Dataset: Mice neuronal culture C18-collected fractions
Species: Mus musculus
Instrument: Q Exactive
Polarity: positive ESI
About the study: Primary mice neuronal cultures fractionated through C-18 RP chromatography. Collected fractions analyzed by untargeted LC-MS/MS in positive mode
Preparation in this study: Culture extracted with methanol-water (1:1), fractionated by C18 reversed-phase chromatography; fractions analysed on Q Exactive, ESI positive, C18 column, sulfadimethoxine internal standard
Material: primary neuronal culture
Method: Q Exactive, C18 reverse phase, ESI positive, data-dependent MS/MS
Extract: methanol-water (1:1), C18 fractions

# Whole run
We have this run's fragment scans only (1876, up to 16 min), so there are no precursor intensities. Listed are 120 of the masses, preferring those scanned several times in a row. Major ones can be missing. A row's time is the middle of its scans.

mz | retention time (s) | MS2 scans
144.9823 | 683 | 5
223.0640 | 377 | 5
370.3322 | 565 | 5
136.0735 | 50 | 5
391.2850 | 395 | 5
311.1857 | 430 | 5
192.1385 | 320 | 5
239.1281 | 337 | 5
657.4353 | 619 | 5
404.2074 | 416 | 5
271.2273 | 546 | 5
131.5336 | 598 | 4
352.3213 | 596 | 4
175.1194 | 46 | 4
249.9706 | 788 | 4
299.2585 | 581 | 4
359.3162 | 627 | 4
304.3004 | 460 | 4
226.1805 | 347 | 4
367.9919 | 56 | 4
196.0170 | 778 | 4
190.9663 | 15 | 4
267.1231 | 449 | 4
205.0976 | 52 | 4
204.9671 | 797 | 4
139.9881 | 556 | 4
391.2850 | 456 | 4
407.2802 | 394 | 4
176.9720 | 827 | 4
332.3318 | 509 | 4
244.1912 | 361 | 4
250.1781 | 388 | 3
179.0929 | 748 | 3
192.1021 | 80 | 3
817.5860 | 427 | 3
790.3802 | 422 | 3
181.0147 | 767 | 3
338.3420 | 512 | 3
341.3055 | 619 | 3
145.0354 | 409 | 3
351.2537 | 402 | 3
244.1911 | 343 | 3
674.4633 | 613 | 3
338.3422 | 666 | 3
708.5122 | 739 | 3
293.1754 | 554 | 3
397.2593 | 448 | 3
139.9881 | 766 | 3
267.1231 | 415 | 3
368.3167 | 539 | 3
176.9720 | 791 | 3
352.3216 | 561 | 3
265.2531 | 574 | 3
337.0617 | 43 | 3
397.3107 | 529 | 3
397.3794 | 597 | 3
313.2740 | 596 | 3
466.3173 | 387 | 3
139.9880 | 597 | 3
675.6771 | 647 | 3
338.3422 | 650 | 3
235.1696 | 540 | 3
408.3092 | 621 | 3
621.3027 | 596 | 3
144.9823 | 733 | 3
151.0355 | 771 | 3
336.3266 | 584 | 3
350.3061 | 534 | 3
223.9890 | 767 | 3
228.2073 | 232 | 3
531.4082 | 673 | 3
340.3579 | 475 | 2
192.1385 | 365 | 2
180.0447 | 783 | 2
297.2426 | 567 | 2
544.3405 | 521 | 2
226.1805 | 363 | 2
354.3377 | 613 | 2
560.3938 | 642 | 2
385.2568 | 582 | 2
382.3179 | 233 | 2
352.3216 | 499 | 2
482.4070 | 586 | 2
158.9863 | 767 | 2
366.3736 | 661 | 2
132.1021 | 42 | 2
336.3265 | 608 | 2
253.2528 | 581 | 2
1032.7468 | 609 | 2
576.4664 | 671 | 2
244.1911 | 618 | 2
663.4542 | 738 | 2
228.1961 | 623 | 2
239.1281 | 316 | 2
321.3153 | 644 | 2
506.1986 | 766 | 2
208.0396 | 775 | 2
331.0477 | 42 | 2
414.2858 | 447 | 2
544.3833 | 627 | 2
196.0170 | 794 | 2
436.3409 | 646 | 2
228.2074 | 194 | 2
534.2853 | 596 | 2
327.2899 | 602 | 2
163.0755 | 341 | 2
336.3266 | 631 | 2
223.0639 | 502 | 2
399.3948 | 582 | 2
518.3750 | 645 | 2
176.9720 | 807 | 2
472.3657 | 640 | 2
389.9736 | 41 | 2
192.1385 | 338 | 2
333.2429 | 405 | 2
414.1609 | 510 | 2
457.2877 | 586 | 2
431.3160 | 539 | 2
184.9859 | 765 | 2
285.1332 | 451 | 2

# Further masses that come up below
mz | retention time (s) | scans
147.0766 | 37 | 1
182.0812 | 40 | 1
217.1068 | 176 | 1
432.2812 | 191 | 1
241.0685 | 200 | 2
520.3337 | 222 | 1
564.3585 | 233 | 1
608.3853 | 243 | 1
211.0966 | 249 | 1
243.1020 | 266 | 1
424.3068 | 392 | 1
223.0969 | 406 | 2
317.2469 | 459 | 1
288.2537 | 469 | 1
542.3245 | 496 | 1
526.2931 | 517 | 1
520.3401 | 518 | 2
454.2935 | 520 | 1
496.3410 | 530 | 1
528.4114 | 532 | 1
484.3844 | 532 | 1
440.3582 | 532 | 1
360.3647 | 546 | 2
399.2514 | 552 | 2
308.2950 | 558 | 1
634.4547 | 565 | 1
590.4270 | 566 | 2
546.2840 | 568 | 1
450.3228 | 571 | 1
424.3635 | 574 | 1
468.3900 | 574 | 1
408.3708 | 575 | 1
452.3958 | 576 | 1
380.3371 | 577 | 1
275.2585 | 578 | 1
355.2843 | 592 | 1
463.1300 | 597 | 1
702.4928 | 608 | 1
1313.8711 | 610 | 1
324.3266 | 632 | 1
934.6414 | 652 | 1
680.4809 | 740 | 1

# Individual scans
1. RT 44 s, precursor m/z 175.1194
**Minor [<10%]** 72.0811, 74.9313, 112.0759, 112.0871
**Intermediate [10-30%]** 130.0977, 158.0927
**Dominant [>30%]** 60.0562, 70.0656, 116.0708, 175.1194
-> Level 2: Arginine | C6H14N4O2 | [M+H]+ | N=C(N)NCCCC(N)C(=O)O.
Assigned peaks: 175.1194 C6H15N4O2+ precursor; 158.0927 C6H12N3O2+ (loss of NH3); 130.0977 C5H12N3O+ (loss of CH3NO); 116.0708 C5H10NO2+ (*CCCC(N)C(=O)O); 112.0871 C5H10N3+ (loss of CH5NO2); 72.0811 C4H10N+ (loss of C2H5N3O2); 70.0656 C4H8N+ (loss of C2H7N3O2)

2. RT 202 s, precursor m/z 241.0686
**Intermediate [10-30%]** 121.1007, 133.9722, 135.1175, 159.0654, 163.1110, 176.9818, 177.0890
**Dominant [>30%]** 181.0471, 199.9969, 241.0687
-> [M+Na]+ of C9H14O6, probably triacetin, CC(=O)OCC(COC(C)=O)OC(C)=O. Estimated probability 0.88.
Candidates for C9H14O6 [M+Na]+, with the chance of each: triacetin, CC(=O)OCC(COC(C)=O)OC(C)=O, p=88%; not listed, p=12%
Assigned peaks: 241.0687 C9H14NaO6+ precursor; 181.0471 C7H10NaO4+ (loss of C2H4O2); 159.0654 C7H11O4+ (loss of C2H3NaO2)

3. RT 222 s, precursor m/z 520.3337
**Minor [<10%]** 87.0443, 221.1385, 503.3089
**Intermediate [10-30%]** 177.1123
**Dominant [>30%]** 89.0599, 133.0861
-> Neutral formula C22H46O12 ([M+NH4]+); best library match undecaethylene glycol, SMILES OCCOCCOCCOCCOCCOCCOCCOCCOCCOCCOCCO. Belongs to Organooxygen compounds.
Assigned peaks: 221.1385 C10H21O5+ (*CCOCCOCCOCCOCCO); 177.1123 C8H17O4+ (*CCOCCOCCOCCO); 133.0861 C6H13O3+ (*CCOCCOCCO); 89.0599 C4H9O2+ (*CCOCCO); 87.0443 C4H7O2+

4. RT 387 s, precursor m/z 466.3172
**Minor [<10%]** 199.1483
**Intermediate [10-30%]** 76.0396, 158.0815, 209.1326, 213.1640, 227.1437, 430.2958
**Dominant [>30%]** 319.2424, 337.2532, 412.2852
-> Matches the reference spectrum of glycocholic acid. Formula C26H43NO6, ion [M+H]+, structure CC(CCC(O)=NCC(=O)O)C1CCC2C3C(O)CC4CC(O)CCC4(C)C3CC(O)C12C. No standard was run, so an isomer is possible. Belongs to Lipids and lipid-like molecules > Steroids and steroid derivatives.
Assigned peaks: 430.2958 C26H40NO4+ (loss of 2 H2O); 412.2852 C26H38NO3+ (loss of 3 H2O); 337.2532 C24H33O+; 319.2424 C24H31+; 227.1437 C16H19O+; 213.1640 C16H21+; 209.1326 C16H17+; 199.1483 C15H19+; 158.0815 C7H12NO3+ (*C(C)CCC(O)=NCC(=O)O); 76.0396 C2H6NO2+

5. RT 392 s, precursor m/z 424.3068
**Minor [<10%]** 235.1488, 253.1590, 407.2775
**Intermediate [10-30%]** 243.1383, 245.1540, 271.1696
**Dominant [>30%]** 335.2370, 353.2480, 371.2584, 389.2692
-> Tentatively 7-Ketodeoxycholic acid, CC(CCC(=O)O)C1CCC2C3C(=O)CC4CC(O)CCC4(C)C3CC(O)C12C (C24H38O5, [M+NH4]+). Estimated probability 0.64. Class: Steroids and steroid derivatives.
Candidates for C24H38O5 [M+NH4]+, with the chance of each: 7-Ketodeoxycholic acid, CC(CCC(=O)O)C1CCC2C3C(=O)CC4CC(O)CCC4(C)C3CC(O)C12C, p=64%; not listed, p=36%
Assigned peaks: 389.2692 C24H37O4+ (loss of H2O + NH3); 371.2584 C24H35O3+ (loss of 2 H2O + NH3); 353.2480 C24H33O2+; 335.2370 C24H31O+

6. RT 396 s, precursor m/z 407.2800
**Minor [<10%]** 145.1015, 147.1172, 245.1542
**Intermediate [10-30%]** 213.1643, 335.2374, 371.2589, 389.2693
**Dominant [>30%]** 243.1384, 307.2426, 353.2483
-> Comes out with scan 5, and together they fit one molecule, C24H38O5, as [M+NH4]+ there and [M+H]+ here. Going by this scan only: [M+H]+, C24H38O5, CC(CCC(=O)O)C1CCC2C3C(O)CC4CC(O)CCC4(C)C3CC(=O)C12C, 3-alpha-7-beta-12-keto [level 2] A positional isomer or stereoisomer could give the same spectrum.
Assigned peaks: 389.2693 C24H37O4+ (loss of H2O); 371.2589 C24H35O3+ (loss of 2 H2O); 353.2483 C24H33O2+ (loss of 3 H2O); 335.2374 C24H31O+; 307.2426 C23H31+; 245.1542 C16H21O2+ (loss of C8H18O3); 213.1643 C16H21+ (loss of C8H18O5); 147.1172 C11H15+; 145.1015 C11H13+

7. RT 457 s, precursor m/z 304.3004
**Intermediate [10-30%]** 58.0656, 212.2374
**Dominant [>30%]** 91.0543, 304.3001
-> [M]+ of C21H38N: Benzododecinium, CCCCCCCCCCCC[N+](C)(C)Cc1ccccc1, or an isomer much like it. Estimated probability 0.97. Class: Benzene and substituted derivatives.
Assigned peaks: 304.3001 C21H38N+ precursor; 212.2374 C14H30N+ (loss of C7H8); 91.0543 C7H7+; 58.0656 C3H8N+

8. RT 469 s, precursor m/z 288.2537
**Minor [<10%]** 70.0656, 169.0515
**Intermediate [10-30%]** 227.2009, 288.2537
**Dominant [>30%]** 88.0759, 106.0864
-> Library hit: Lauryl diethanolamide; C16H33NO3; [M+H]+; CCCCCCCCCCCC(=O)N(CCO)CCO. The spectrum does not place double bonds or branches. Belongs to Lipids and lipid-like molecules / Fatty Acyls.
Assigned peaks: 288.2537 C16H34NO3+ precursor; 227.2009 C14H27O2+ (loss of C2H7NO); 106.0864 C4H12NO2+ (loss of C12H22O); 88.0759 C4H10NO+; 70.0656 C4H8N+

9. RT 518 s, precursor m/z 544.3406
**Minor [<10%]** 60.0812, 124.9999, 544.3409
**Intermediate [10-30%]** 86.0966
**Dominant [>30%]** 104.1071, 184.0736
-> Level 3: LPC 20:4 | C28H50NO7P | [M+H]+. Double-bond position and branching are not determined.
Assigned peaks: 544.3409 C28H51NO7P+ precursor; 184.0736 C5H15NO4P+; 124.9999 C2H6O4P+; 104.1071 C5H14NO+; 86.0966 C5H12N+; 60.0812 C3H10N+

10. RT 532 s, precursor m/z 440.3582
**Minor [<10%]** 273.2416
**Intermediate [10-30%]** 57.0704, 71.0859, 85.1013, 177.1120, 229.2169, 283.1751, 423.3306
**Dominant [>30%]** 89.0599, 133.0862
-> [M+NH4]+ of C22H46O7; a weak lead is CCCCCCCCCCOCCOCCOCCOCCOCCOCCO or something close to it. Estimated probability 0.63.
Assigned peaks: 283.1751 C12H27O7+ (loss of C10H23N); 229.2169 C14H29O2+; 177.1120 C8H17O4+; 133.0862 C6H13O3+; 89.0599 C4H9O2+; 85.1013 C6H13+; 71.0859 C5H11+; 57.0704 C4H9+

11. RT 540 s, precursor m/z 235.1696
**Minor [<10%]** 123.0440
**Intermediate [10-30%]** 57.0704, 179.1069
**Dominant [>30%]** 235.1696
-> [M+H]+ of C15H22O2, probably 3,5-Ditert-butyl-4-hydroxybenzaldehyde, CC(C)(C)c1cc(C=O)cc(C(C)(C)C)c1O. Estimated probability 0.88.
Candidates for C15H22O2 [M+H]+, with the chance of each: 3,5-Ditert-butyl-4-hydroxybenzaldehyde, CC(C)(C)c1cc(C=O)cc(C(C)(C)C)c1O, p=88%; 3,5-Di-tert-butylsalicylaldehyde, CC(C)(C)c1cc(C=O)c(O)c(C(C)(C)C)c1, p=6%; not listed, p=6%
Assigned peaks: 235.1696 C15H23O2+ precursor; 179.1069 C11H15O2+ (*c1cc(C=O)cc(C(C)(C)C)c1O); 123.0440 C7H7O2+ (loss of C8H16); 57.0704 C4H9+ (*C(C)(C)C)

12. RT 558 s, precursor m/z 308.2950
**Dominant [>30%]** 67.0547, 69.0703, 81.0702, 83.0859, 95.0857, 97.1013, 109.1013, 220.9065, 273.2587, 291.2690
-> Tentatively the lipid FA 20:2 amide (C20H37NO, [M+H]+). Estimated probability 0.58.
Assigned peaks: 291.2690 C20H35O+ (loss of NH3); 273.2587 C20H33+ (loss of H2O + NH3); 109.1013 C8H13+ (loss of C12H25NO); 97.1013 C7H13+; 95.0857 C7H11+; 83.0859 C6H11+; 81.0702 C6H9+; 69.0703 C5H9+; 67.0547 C5H7+

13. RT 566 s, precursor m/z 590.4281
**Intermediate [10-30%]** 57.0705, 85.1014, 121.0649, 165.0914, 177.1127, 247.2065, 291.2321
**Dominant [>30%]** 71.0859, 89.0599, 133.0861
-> [M+NH4]+ of C31H56O9; a weak lead is CCCCCCCCCc1ccc(OCCOCCOCCOCCOCCOCCOCCOCCO)cc1 or something close to it. Estimated probability 0.53. Class: Phenol ethers.
Candidates for C31H56O9 [M+NH4]+, with the chance of each: CCCCCCCCCc1ccc(OCCOCCOCCOCCOCCOCCOCCOCCO)cc1, p=42%; CCCCCCC(C)(C)c1ccc(OCCOCCOCCOCCOCCOCCOCCOCCO)cc1, p=7%; CCC(C)CCC(CC)c1ccc(OCCOCCOCCOCCOCCOCCOCCOCCO)cc1, p=3%; not listed, p=48%
Assigned peaks: 291.2321 C19H31O2+; 247.2065 C17H27O+; 165.0914 C10H13O2+; 121.0649 C8H9O+; 85.1014 C6H13+; 71.0859 C5H11+; 57.0705 C4H9+

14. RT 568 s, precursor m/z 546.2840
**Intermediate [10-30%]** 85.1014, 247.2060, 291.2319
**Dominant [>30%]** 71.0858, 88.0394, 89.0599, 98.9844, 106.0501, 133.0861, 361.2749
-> Tentatively the lipid LPS 20:4 (C26H44NO9P, [M+H]+). Estimated probability 0.67.
Assigned peaks: 361.2749 C23H37O3+ (loss of C3H8NO6P); 291.2319 C19H31O2+; 247.2060 C17H27O+; 133.0861 C6H13O3+; 106.0501 C3H8NO3+; 98.9844 H4O4P+; 89.0599 C4H9O2+; 88.0394 C3H6NO2+; 85.1014 C6H13+; 71.0858 C5H11+

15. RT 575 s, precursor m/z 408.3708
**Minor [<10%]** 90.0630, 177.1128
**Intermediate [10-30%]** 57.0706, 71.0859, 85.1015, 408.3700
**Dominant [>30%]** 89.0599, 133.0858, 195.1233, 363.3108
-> [M+NH4]+ of C22H46O5; a weak lead is 2-[2-[2-(2-tetradecoxyethoxy)ethoxy]ethoxy]ethanol, CCCCCCCCCCCCCCOCCOCCOCCOCCO or something close to it. Estimated probability 0.69. Class: Organooxygen compounds.
Assigned peaks: 408.3700 C22H50NO5+ precursor; 363.3108 C20H43O5+ (loss of C2H7N); 195.1233 C8H19O5+; 85.1015 C6H13+; 71.0859 C5H11+; 57.0706 C4H9+

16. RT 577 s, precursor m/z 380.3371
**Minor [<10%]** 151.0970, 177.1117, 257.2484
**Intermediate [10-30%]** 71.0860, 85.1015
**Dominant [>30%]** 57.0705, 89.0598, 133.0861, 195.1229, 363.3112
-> Likely 3,6,9,12-Tetraoxatetracosan-1-ol, CCCCCCCCCCCCOCCOCCOCCOCCO or a close isomer (C20H42O5, [M+NH4]+). Estimated probability 0.80.
Assigned peaks: 363.3112 C20H43O5+ (loss of NH3); 195.1229 C8H19O5+ (loss of C12H27N); 151.0970 C6H15O4+; 85.1015 C6H13+; 71.0860 C5H11+; 57.0705 C4H9+

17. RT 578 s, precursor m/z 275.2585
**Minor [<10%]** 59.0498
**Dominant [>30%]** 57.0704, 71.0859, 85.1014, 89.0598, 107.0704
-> Likely 2-(2-dodecoxyethoxy)ethanol, CCCCCCCCCCCCOCCOCCO or a close isomer (C16H34O3, [M+H]+). Estimated probability 0.77. Class: Organooxygen compounds.
Assigned peaks: 107.0704 C4H11O3+ (loss of C12H24); 85.1014 C6H13+ (loss of C10H22O3); 71.0859 C5H11+; 59.0498 C3H7O+; 57.0704 C4H9+

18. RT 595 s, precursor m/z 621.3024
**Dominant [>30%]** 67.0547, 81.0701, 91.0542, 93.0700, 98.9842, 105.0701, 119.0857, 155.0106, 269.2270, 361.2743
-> Tentatively the lipid LPI 20:4 (C29H49O12P, [M+H]+). Estimated probability 0.64.
Assigned peaks: 361.2743 C23H37O3+; 269.2270 C20H29+; 155.0106 C3H8O5P+; 119.0857 C9H11+; 105.0701 C8H9+; 98.9842 H4O4P+; 93.0700 C7H9+; 91.0542 C7H7+; 81.0701 C6H9+; 67.0547 C5H7+

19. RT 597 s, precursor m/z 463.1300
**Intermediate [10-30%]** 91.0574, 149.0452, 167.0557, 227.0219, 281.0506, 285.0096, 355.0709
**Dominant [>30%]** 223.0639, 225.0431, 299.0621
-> Level 2: C23H25F3N2O5S | [M+H-2H2O]+ | CC1CN(c2ccc(OC(F)(F)F)cc2)CC(C)N1S(=O)(=O)c1cccc2c1CC(C(=O)O)C2.
Assigned peaks: 355.0709 C19H13F2N2OS+ (loss of C4H9FO2); 299.0621 C16H9F2N2O2+ (loss of C7H13FOS); 281.0506 C16H11NO2S+•; 91.0574 C4H11S+

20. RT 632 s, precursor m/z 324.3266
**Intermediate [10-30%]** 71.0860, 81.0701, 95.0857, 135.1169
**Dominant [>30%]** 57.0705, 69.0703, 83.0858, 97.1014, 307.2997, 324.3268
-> Likely the lipid FA 21:1 amide (C21H41NO, [M+H]+). Estimated probability 0.75.
Assigned peaks: 324.3268 C21H42NO+ precursor; 307.2997 C21H39O+ (loss of NH3); 135.1169 C10H15+; 97.1014 C7H13+; 95.0857 C7H11+; 83.0858 C6H11+; 81.0701 C6H9+; 71.0860 C5H11+; 69.0703 C5H9+; 57.0705 C4H9+

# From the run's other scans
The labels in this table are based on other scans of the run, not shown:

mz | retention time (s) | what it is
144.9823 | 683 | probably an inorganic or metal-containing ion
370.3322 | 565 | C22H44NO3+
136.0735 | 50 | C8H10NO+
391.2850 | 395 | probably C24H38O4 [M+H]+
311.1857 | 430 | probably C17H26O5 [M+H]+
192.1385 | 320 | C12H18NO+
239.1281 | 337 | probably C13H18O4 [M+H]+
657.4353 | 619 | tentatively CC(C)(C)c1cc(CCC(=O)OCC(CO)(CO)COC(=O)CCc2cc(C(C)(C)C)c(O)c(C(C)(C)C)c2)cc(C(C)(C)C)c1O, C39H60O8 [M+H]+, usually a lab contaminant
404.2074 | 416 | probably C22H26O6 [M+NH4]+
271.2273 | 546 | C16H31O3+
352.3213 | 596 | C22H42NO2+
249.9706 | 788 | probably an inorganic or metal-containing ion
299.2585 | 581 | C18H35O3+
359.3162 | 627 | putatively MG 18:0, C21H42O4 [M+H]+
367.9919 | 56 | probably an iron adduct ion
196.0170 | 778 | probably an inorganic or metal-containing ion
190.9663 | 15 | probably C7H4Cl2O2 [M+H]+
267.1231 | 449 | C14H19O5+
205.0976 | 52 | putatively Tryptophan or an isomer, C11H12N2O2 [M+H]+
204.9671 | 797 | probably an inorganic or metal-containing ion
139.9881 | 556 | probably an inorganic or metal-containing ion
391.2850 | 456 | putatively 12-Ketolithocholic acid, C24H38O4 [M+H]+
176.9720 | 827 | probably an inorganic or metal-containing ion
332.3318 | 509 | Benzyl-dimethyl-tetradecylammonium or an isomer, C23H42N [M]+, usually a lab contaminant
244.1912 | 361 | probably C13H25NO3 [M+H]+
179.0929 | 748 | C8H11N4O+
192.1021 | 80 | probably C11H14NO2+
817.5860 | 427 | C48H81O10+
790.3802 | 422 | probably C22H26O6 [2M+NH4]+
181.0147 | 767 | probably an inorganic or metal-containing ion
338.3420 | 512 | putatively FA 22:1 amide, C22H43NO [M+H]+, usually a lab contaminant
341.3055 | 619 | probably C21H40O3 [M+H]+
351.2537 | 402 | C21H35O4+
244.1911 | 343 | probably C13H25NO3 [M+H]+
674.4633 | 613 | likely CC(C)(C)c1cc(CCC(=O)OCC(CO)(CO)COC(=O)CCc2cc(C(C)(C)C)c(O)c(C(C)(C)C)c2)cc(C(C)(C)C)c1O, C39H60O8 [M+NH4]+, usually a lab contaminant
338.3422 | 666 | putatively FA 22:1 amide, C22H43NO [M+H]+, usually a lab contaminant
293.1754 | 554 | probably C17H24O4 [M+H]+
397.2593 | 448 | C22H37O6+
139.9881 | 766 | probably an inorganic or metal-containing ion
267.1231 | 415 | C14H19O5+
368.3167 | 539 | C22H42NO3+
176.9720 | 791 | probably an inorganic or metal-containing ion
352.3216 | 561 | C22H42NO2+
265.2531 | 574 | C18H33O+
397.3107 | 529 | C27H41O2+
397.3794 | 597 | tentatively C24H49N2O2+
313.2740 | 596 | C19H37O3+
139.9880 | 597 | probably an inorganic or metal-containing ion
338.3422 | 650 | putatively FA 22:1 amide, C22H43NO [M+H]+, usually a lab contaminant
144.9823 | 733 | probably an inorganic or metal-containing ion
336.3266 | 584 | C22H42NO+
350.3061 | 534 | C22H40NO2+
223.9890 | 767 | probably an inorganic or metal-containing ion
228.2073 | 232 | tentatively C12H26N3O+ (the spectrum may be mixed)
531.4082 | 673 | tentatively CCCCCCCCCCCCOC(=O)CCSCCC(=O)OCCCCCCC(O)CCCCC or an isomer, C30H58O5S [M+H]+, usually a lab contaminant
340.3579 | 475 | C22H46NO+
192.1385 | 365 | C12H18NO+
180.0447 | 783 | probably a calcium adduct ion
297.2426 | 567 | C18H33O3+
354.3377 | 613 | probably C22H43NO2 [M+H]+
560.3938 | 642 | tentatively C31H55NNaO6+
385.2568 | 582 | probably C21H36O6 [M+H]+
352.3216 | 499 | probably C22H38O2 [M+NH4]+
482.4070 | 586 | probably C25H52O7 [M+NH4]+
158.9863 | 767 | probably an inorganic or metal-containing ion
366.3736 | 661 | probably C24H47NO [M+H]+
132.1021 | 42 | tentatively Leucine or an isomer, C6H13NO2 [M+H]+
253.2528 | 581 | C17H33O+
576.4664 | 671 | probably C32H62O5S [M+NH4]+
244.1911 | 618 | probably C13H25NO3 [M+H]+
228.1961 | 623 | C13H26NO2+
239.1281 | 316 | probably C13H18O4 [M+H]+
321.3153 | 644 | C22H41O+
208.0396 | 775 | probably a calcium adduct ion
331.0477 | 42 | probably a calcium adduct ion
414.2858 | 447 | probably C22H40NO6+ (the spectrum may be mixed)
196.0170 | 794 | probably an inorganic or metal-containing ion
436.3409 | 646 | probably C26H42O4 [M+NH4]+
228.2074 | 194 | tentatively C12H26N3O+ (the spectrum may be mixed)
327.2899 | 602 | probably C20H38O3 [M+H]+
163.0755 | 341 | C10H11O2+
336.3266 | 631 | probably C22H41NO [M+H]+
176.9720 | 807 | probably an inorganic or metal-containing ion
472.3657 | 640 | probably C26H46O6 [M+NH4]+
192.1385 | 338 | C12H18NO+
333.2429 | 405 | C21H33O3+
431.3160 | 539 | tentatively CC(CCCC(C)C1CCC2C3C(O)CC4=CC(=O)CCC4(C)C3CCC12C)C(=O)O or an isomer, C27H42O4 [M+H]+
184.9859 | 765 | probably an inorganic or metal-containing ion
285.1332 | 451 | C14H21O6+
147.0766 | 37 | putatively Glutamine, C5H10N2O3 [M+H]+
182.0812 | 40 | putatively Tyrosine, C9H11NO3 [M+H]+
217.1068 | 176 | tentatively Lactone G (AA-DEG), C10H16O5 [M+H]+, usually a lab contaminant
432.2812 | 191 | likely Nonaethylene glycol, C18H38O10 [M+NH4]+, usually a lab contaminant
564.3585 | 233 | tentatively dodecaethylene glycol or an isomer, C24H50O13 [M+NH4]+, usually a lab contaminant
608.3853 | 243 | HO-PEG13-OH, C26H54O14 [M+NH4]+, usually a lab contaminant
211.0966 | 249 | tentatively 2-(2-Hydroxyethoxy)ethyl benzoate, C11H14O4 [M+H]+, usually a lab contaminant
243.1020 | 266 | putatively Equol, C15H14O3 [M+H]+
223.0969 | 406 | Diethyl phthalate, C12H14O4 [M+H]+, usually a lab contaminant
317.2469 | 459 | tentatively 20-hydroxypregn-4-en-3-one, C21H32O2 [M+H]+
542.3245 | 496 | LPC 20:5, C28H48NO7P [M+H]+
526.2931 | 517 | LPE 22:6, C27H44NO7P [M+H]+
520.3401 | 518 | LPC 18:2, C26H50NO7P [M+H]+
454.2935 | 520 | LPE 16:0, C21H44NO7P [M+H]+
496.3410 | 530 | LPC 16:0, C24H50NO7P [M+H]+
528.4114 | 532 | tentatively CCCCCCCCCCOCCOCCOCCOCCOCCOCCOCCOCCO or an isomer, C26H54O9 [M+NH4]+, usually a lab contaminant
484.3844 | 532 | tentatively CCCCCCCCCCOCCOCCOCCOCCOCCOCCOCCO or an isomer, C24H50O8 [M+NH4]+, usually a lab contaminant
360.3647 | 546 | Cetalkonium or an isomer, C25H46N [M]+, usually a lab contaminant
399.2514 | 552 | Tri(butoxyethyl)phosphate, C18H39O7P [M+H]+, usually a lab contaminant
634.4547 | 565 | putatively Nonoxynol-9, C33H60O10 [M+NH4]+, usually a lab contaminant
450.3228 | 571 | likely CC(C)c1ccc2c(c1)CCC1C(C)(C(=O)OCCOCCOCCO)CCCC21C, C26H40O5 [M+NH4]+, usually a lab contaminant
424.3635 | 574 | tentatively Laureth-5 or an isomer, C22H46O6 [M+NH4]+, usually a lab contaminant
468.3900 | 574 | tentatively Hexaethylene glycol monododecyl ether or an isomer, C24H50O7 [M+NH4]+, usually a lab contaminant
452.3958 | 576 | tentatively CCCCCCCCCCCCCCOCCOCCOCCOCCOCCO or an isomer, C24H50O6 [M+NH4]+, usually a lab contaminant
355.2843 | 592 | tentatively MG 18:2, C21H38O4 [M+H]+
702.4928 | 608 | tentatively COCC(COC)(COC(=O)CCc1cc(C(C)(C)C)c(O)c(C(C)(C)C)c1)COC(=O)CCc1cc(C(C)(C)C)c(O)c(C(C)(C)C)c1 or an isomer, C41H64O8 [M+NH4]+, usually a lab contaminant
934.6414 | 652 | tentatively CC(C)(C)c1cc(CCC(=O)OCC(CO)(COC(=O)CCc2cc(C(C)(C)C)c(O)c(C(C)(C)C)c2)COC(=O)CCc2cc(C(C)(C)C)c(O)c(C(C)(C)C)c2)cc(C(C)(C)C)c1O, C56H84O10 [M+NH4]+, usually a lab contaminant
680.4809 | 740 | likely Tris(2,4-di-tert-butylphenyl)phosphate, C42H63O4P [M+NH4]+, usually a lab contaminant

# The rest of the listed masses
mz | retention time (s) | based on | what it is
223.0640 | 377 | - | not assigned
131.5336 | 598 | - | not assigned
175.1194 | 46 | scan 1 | putatively Arginine, C6H14N4O2 [M+H]+
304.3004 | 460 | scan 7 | Benzododecinium or an isomer, C21H38N [M]+, usually a lab contaminant
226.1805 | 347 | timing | probably [M+H-H2O]+ of the molecule that gives 244.1911 (C13H25NO3)
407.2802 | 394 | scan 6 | putatively 3-alpha-7-beta-12-keto, C24H38O5 [M+H]+
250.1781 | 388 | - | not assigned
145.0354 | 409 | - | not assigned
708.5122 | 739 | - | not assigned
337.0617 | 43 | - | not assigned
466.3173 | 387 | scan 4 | putatively glycocholic acid, C26H43NO6 [M+H]+
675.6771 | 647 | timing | probably [2M+H]+ of the molecule that gives 338.3422 (putatively FA 22:1 amide), usually a lab contaminant
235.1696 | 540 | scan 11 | likely 3,5-Ditert-butyl-4-hydroxybenzaldehyde, C15H22O2 [M+H]+, usually a lab contaminant
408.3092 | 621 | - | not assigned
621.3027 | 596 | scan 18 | tentatively LPI 20:4, C29H49O12P [M+H]+
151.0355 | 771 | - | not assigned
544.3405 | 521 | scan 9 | LPC 20:4, C28H50NO7P [M+H]+
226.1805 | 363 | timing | probably [M+H-H2O]+ of the molecule that gives 244.1912 (C13H25NO3)
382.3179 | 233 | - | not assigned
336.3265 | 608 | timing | probably [M+H-H2O]+ of the molecule that gives 354.3377 (C22H43NO2)
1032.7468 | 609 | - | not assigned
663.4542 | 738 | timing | probably [M+H]+ of the molecule that gives 680.4809 (likely Tris(2,4-di-tert-butylphenyl)phosphate), usually a lab contaminant
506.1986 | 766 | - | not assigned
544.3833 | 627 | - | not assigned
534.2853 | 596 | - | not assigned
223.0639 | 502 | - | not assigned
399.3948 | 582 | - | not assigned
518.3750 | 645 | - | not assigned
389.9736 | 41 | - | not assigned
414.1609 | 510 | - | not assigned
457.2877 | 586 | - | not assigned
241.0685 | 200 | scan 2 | likely triacetin, C9H14O6 [M+Na]+
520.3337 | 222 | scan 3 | putatively undecaethylene glycol, C22H46O12 [M+NH4]+, usually a lab contaminant
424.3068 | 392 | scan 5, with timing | tentatively 7-Ketodeoxycholic acid, C24H38O5 [M+NH4]+, though it may just be [M+NH4]+ of the molecule that gives 407.2802 (putatively 3-alpha-7-beta-12-keto)
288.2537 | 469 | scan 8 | putatively Lauryl diethanolamide or an isomer, C16H33NO3 [M+H]+, usually a lab contaminant
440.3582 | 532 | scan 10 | tentatively CCCCCCCCCCOCCOCCOCCOCCOCCOCCO or an isomer, C22H46O7 [M+NH4]+, usually a lab contaminant
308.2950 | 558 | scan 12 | tentatively FA 20:2 amide, C20H37NO [M+H]+
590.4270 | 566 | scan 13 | tentatively CCCCCCCCCc1ccc(OCCOCCOCCOCCOCCOCCOCCOCCO)cc1 or an isomer, C31H56O9 [M+NH4]+, usually a lab contaminant
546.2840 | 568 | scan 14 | tentatively LPS 20:4, C26H44NO9P [M+H]+
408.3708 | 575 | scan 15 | tentatively 2-[2-[2-(2-tetradecoxyethoxy)ethoxy]ethoxy]ethanol or an isomer, C22H46O5 [M+NH4]+, usually a lab contaminant
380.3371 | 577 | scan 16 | likely 3,6,9,12-Tetraoxatetracosan-1-ol or an isomer, C20H42O5 [M+NH4]+, usually a lab contaminant
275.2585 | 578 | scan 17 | likely 2-(2-dodecoxyethoxy)ethanol or an isomer, C16H34O3 [M+H]+, usually a lab contaminant
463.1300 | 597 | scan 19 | putatively CC1CN(c2ccc(OC(F)(F)F)cc2)CC(C)N1S(=O)(=O)c1cccc2c1CC(C(=O)O)C2, C23H25F3N2O5S [M+H-2H2O]+
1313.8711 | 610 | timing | probably [2M+H]+ of the molecule that gives 674.4633 (C39H60O8), usually a lab contaminant
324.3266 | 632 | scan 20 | likely FA 21:1 amide, C21H41NO [M+H]+

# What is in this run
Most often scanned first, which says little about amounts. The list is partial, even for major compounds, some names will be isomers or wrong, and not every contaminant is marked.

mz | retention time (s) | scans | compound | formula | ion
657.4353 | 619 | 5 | tentatively CC(C)(C)c1cc(CCC(=O)OCC(CO)(CO)COC(=O)CCc2cc(C(C)(C)C)c(O)c(C(C)(C)C)c2)cc(C(C)(C)C)c1O, usually a lab contaminant | C39H60O8 | [M+H]+
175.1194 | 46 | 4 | putatively Arginine | C6H14N4O2 | [M+H]+
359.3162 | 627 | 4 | putatively MG 18:0 | C21H42O4 | [M+H]+
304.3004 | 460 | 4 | Benzododecinium or an isomer, usually a lab contaminant | C21H38N | [M]+
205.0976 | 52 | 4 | putatively Tryptophan or an isomer | C11H12N2O2 | [M+H]+
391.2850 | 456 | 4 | putatively 12-Ketolithocholic acid | C24H38O4 | [M+H]+
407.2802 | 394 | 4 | putatively 3-alpha-7-beta-12-keto | C24H38O5 | [M+H]+
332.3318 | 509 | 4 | Benzyl-dimethyl-tetradecylammonium or an isomer, usually a lab contaminant | C23H42N | [M]+
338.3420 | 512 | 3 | putatively FA 22:1 amide, usually a lab contaminant | C22H43NO | [M+H]+
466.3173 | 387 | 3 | putatively glycocholic acid | C26H43NO6 | [M+H]+
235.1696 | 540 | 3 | likely 3,5-Ditert-butyl-4-hydroxybenzaldehyde, usually a lab contaminant | C15H22O2 | [M+H]+
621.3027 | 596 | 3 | tentatively LPI 20:4 | C29H49O12P | [M+H]+
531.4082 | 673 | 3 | tentatively CCCCCCCCCCCCOC(=O)CCSCCC(=O)OCCCCCCC(O)CCCCC or an isomer, usually a lab contaminant | C30H58O5S | [M+H]+
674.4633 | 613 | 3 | likely CC(C)(C)c1cc(CCC(=O)OCC(CO)(CO)COC(=O)CCc2cc(C(C)(C)C)c(O)c(C(C)(C)C)c2)cc(C(C)(C)C)c1O, usually a lab contaminant | C39H60O8 | [M+NH4]+
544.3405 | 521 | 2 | LPC 20:4 | C28H50NO7P | [M+H]+
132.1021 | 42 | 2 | tentatively Leucine or an isomer | C6H13NO2 | [M+H]+
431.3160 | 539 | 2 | tentatively CC(CCCC(C)C1CCC2C3C(O)CC4=CC(=O)CCC4(C)C3CCC12C)C(=O)O or an isomer | C27H42O4 | [M+H]+
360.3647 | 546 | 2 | Cetalkonium or an isomer, usually a lab contaminant | C25H46N | [M]+
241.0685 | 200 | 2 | likely triacetin | C9H14O6 | [M+Na]+
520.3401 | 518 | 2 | LPC 18:2 | C26H50NO7P | [M+H]+
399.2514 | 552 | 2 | Tri(butoxyethyl)phosphate, usually a lab contaminant | C18H39O7P | [M+H]+
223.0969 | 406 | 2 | Diethyl phthalate, usually a lab contaminant | C12H14O4 | [M+H]+
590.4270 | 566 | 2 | tentatively CCCCCCCCCc1ccc(OCCOCCOCCOCCOCCOCCOCCOCCO)cc1 or an isomer, usually a lab contaminant | C31H56O9 | [M+NH4]+
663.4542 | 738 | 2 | likely Tris(2,4-di-tert-butylphenyl)phosphate, usually a lab contaminant | C42H63O4P | probably [M+H]+
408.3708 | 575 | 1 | tentatively 2-[2-[2-(2-tetradecoxyethoxy)ethoxy]ethoxy]ethanol or an isomer, usually a lab contaminant | C22H46O5 | [M+NH4]+
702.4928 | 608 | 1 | tentatively COCC(COC)(COC(=O)CCc1cc(C(C)(C)C)c(O)c(C(C)(C)C)c1)COC(=O)CCc1cc(C(C)(C)C)c(O)c(C(C)(C)C)c1 or an isomer, usually a lab contaminant | C41H64O8 | [M+NH4]+
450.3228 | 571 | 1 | likely CC(C)c1ccc2c(c1)CCC1C(C)(C(=O)OCCOCCOCCO)CCCC21C, usually a lab contaminant | C26H40O5 | [M+NH4]+
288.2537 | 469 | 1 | putatively Lauryl diethanolamide or an isomer, usually a lab contaminant | C16H33NO3 | [M+H]+
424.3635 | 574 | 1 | tentatively Laureth-5 or an isomer, usually a lab contaminant | C22H46O6 | [M+NH4]+
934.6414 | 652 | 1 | tentatively CC(C)(C)c1cc(CCC(=O)OCC(CO)(COC(=O)CCc2cc(C(C)(C)C)c(O)c(C(C)(C)C)c2)COC(=O)CCc2cc(C(C)(C)C)c(O)c(C(C)(C)C)c2)cc(C(C)(C)C)c1O, usually a lab contaminant | C56H84O10 | [M+NH4]+
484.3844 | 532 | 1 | tentatively CCCCCCCCCCOCCOCCOCCOCCOCCOCCOCCO or an isomer, usually a lab contaminant | C24H50O8 | [M+NH4]+
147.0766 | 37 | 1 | putatively Glutamine | C5H10N2O3 | [M+H]+
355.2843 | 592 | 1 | tentatively MG 18:2 | C21H38O4 | [M+H]+
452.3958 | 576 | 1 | tentatively CCCCCCCCCCCCCCOCCOCCOCCOCCOCCO or an isomer, usually a lab contaminant | C24H50O6 | [M+NH4]+
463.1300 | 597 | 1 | putatively CC1CN(c2ccc(OC(F)(F)F)cc2)CC(C)N1S(=O)(=O)c1cccc2c1CC(C(=O)O)C2 | C23H25F3N2O5S | [M+H-2H2O]+
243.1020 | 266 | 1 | putatively Equol | C15H14O3 | [M+H]+
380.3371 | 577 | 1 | likely 3,6,9,12-Tetraoxatetracosan-1-ol or an isomer, usually a lab contaminant | C20H42O5 | [M+NH4]+
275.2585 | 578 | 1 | likely 2-(2-dodecoxyethoxy)ethanol or an isomer, usually a lab contaminant | C16H34O3 | [M+H]+
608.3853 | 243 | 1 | HO-PEG13-OH, usually a lab contaminant | C26H54O14 | [M+NH4]+
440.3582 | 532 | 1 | tentatively CCCCCCCCCCOCCOCCOCCOCCOCCOCCO or an isomer, usually a lab contaminant | C22H46O7 | [M+NH4]+
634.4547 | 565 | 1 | putatively Nonoxynol-9, usually a lab contaminant | C33H60O10 | [M+NH4]+
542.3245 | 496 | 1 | LPC 20:5 | C28H48NO7P | [M+H]+
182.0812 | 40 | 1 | putatively Tyrosine | C9H11NO3 | [M+H]+
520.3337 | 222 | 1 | putatively undecaethylene glycol, usually a lab contaminant | C22H46O12 | [M+NH4]+
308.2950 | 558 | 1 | tentatively FA 20:2 amide | C20H37NO | [M+H]+
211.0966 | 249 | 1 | tentatively 2-(2-Hydroxyethoxy)ethyl benzoate, usually a lab contaminant | C11H14O4 | [M+H]+
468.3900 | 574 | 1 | tentatively Hexaethylene glycol monododecyl ether or an isomer, usually a lab contaminant | C24H50O7 | [M+NH4]+
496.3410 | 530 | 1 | LPC 16:0 | C24H50NO7P | [M+H]+
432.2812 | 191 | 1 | likely Nonaethylene glycol, usually a lab contaminant | C18H38O10 | [M+NH4]+
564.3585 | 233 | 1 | tentatively dodecaethylene glycol or an isomer, usually a lab contaminant | C24H50O13 | [M+NH4]+
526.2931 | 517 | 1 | LPE 22:6 | C27H44NO7P | [M+H]+
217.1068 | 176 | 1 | tentatively Lactone G (AA-DEG), usually a lab contaminant | C10H16O5 | [M+H]+
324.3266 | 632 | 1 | likely FA 21:1 amide | C21H41NO | [M+H]+
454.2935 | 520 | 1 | LPE 16:0 | C21H44NO7P | [M+H]+
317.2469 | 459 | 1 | tentatively 20-hydroxypregn-4-en-3-one | C21H32O2 | [M+H]+
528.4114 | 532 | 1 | tentatively CCCCCCCCCCOCCOCCOCCOCCOCCOCCOCCOCCO or an isomer, usually a lab contaminant | C26H54O9 | [M+NH4]+
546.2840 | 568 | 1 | tentatively LPS 20:4 | C26H44NO9P | [M+H]+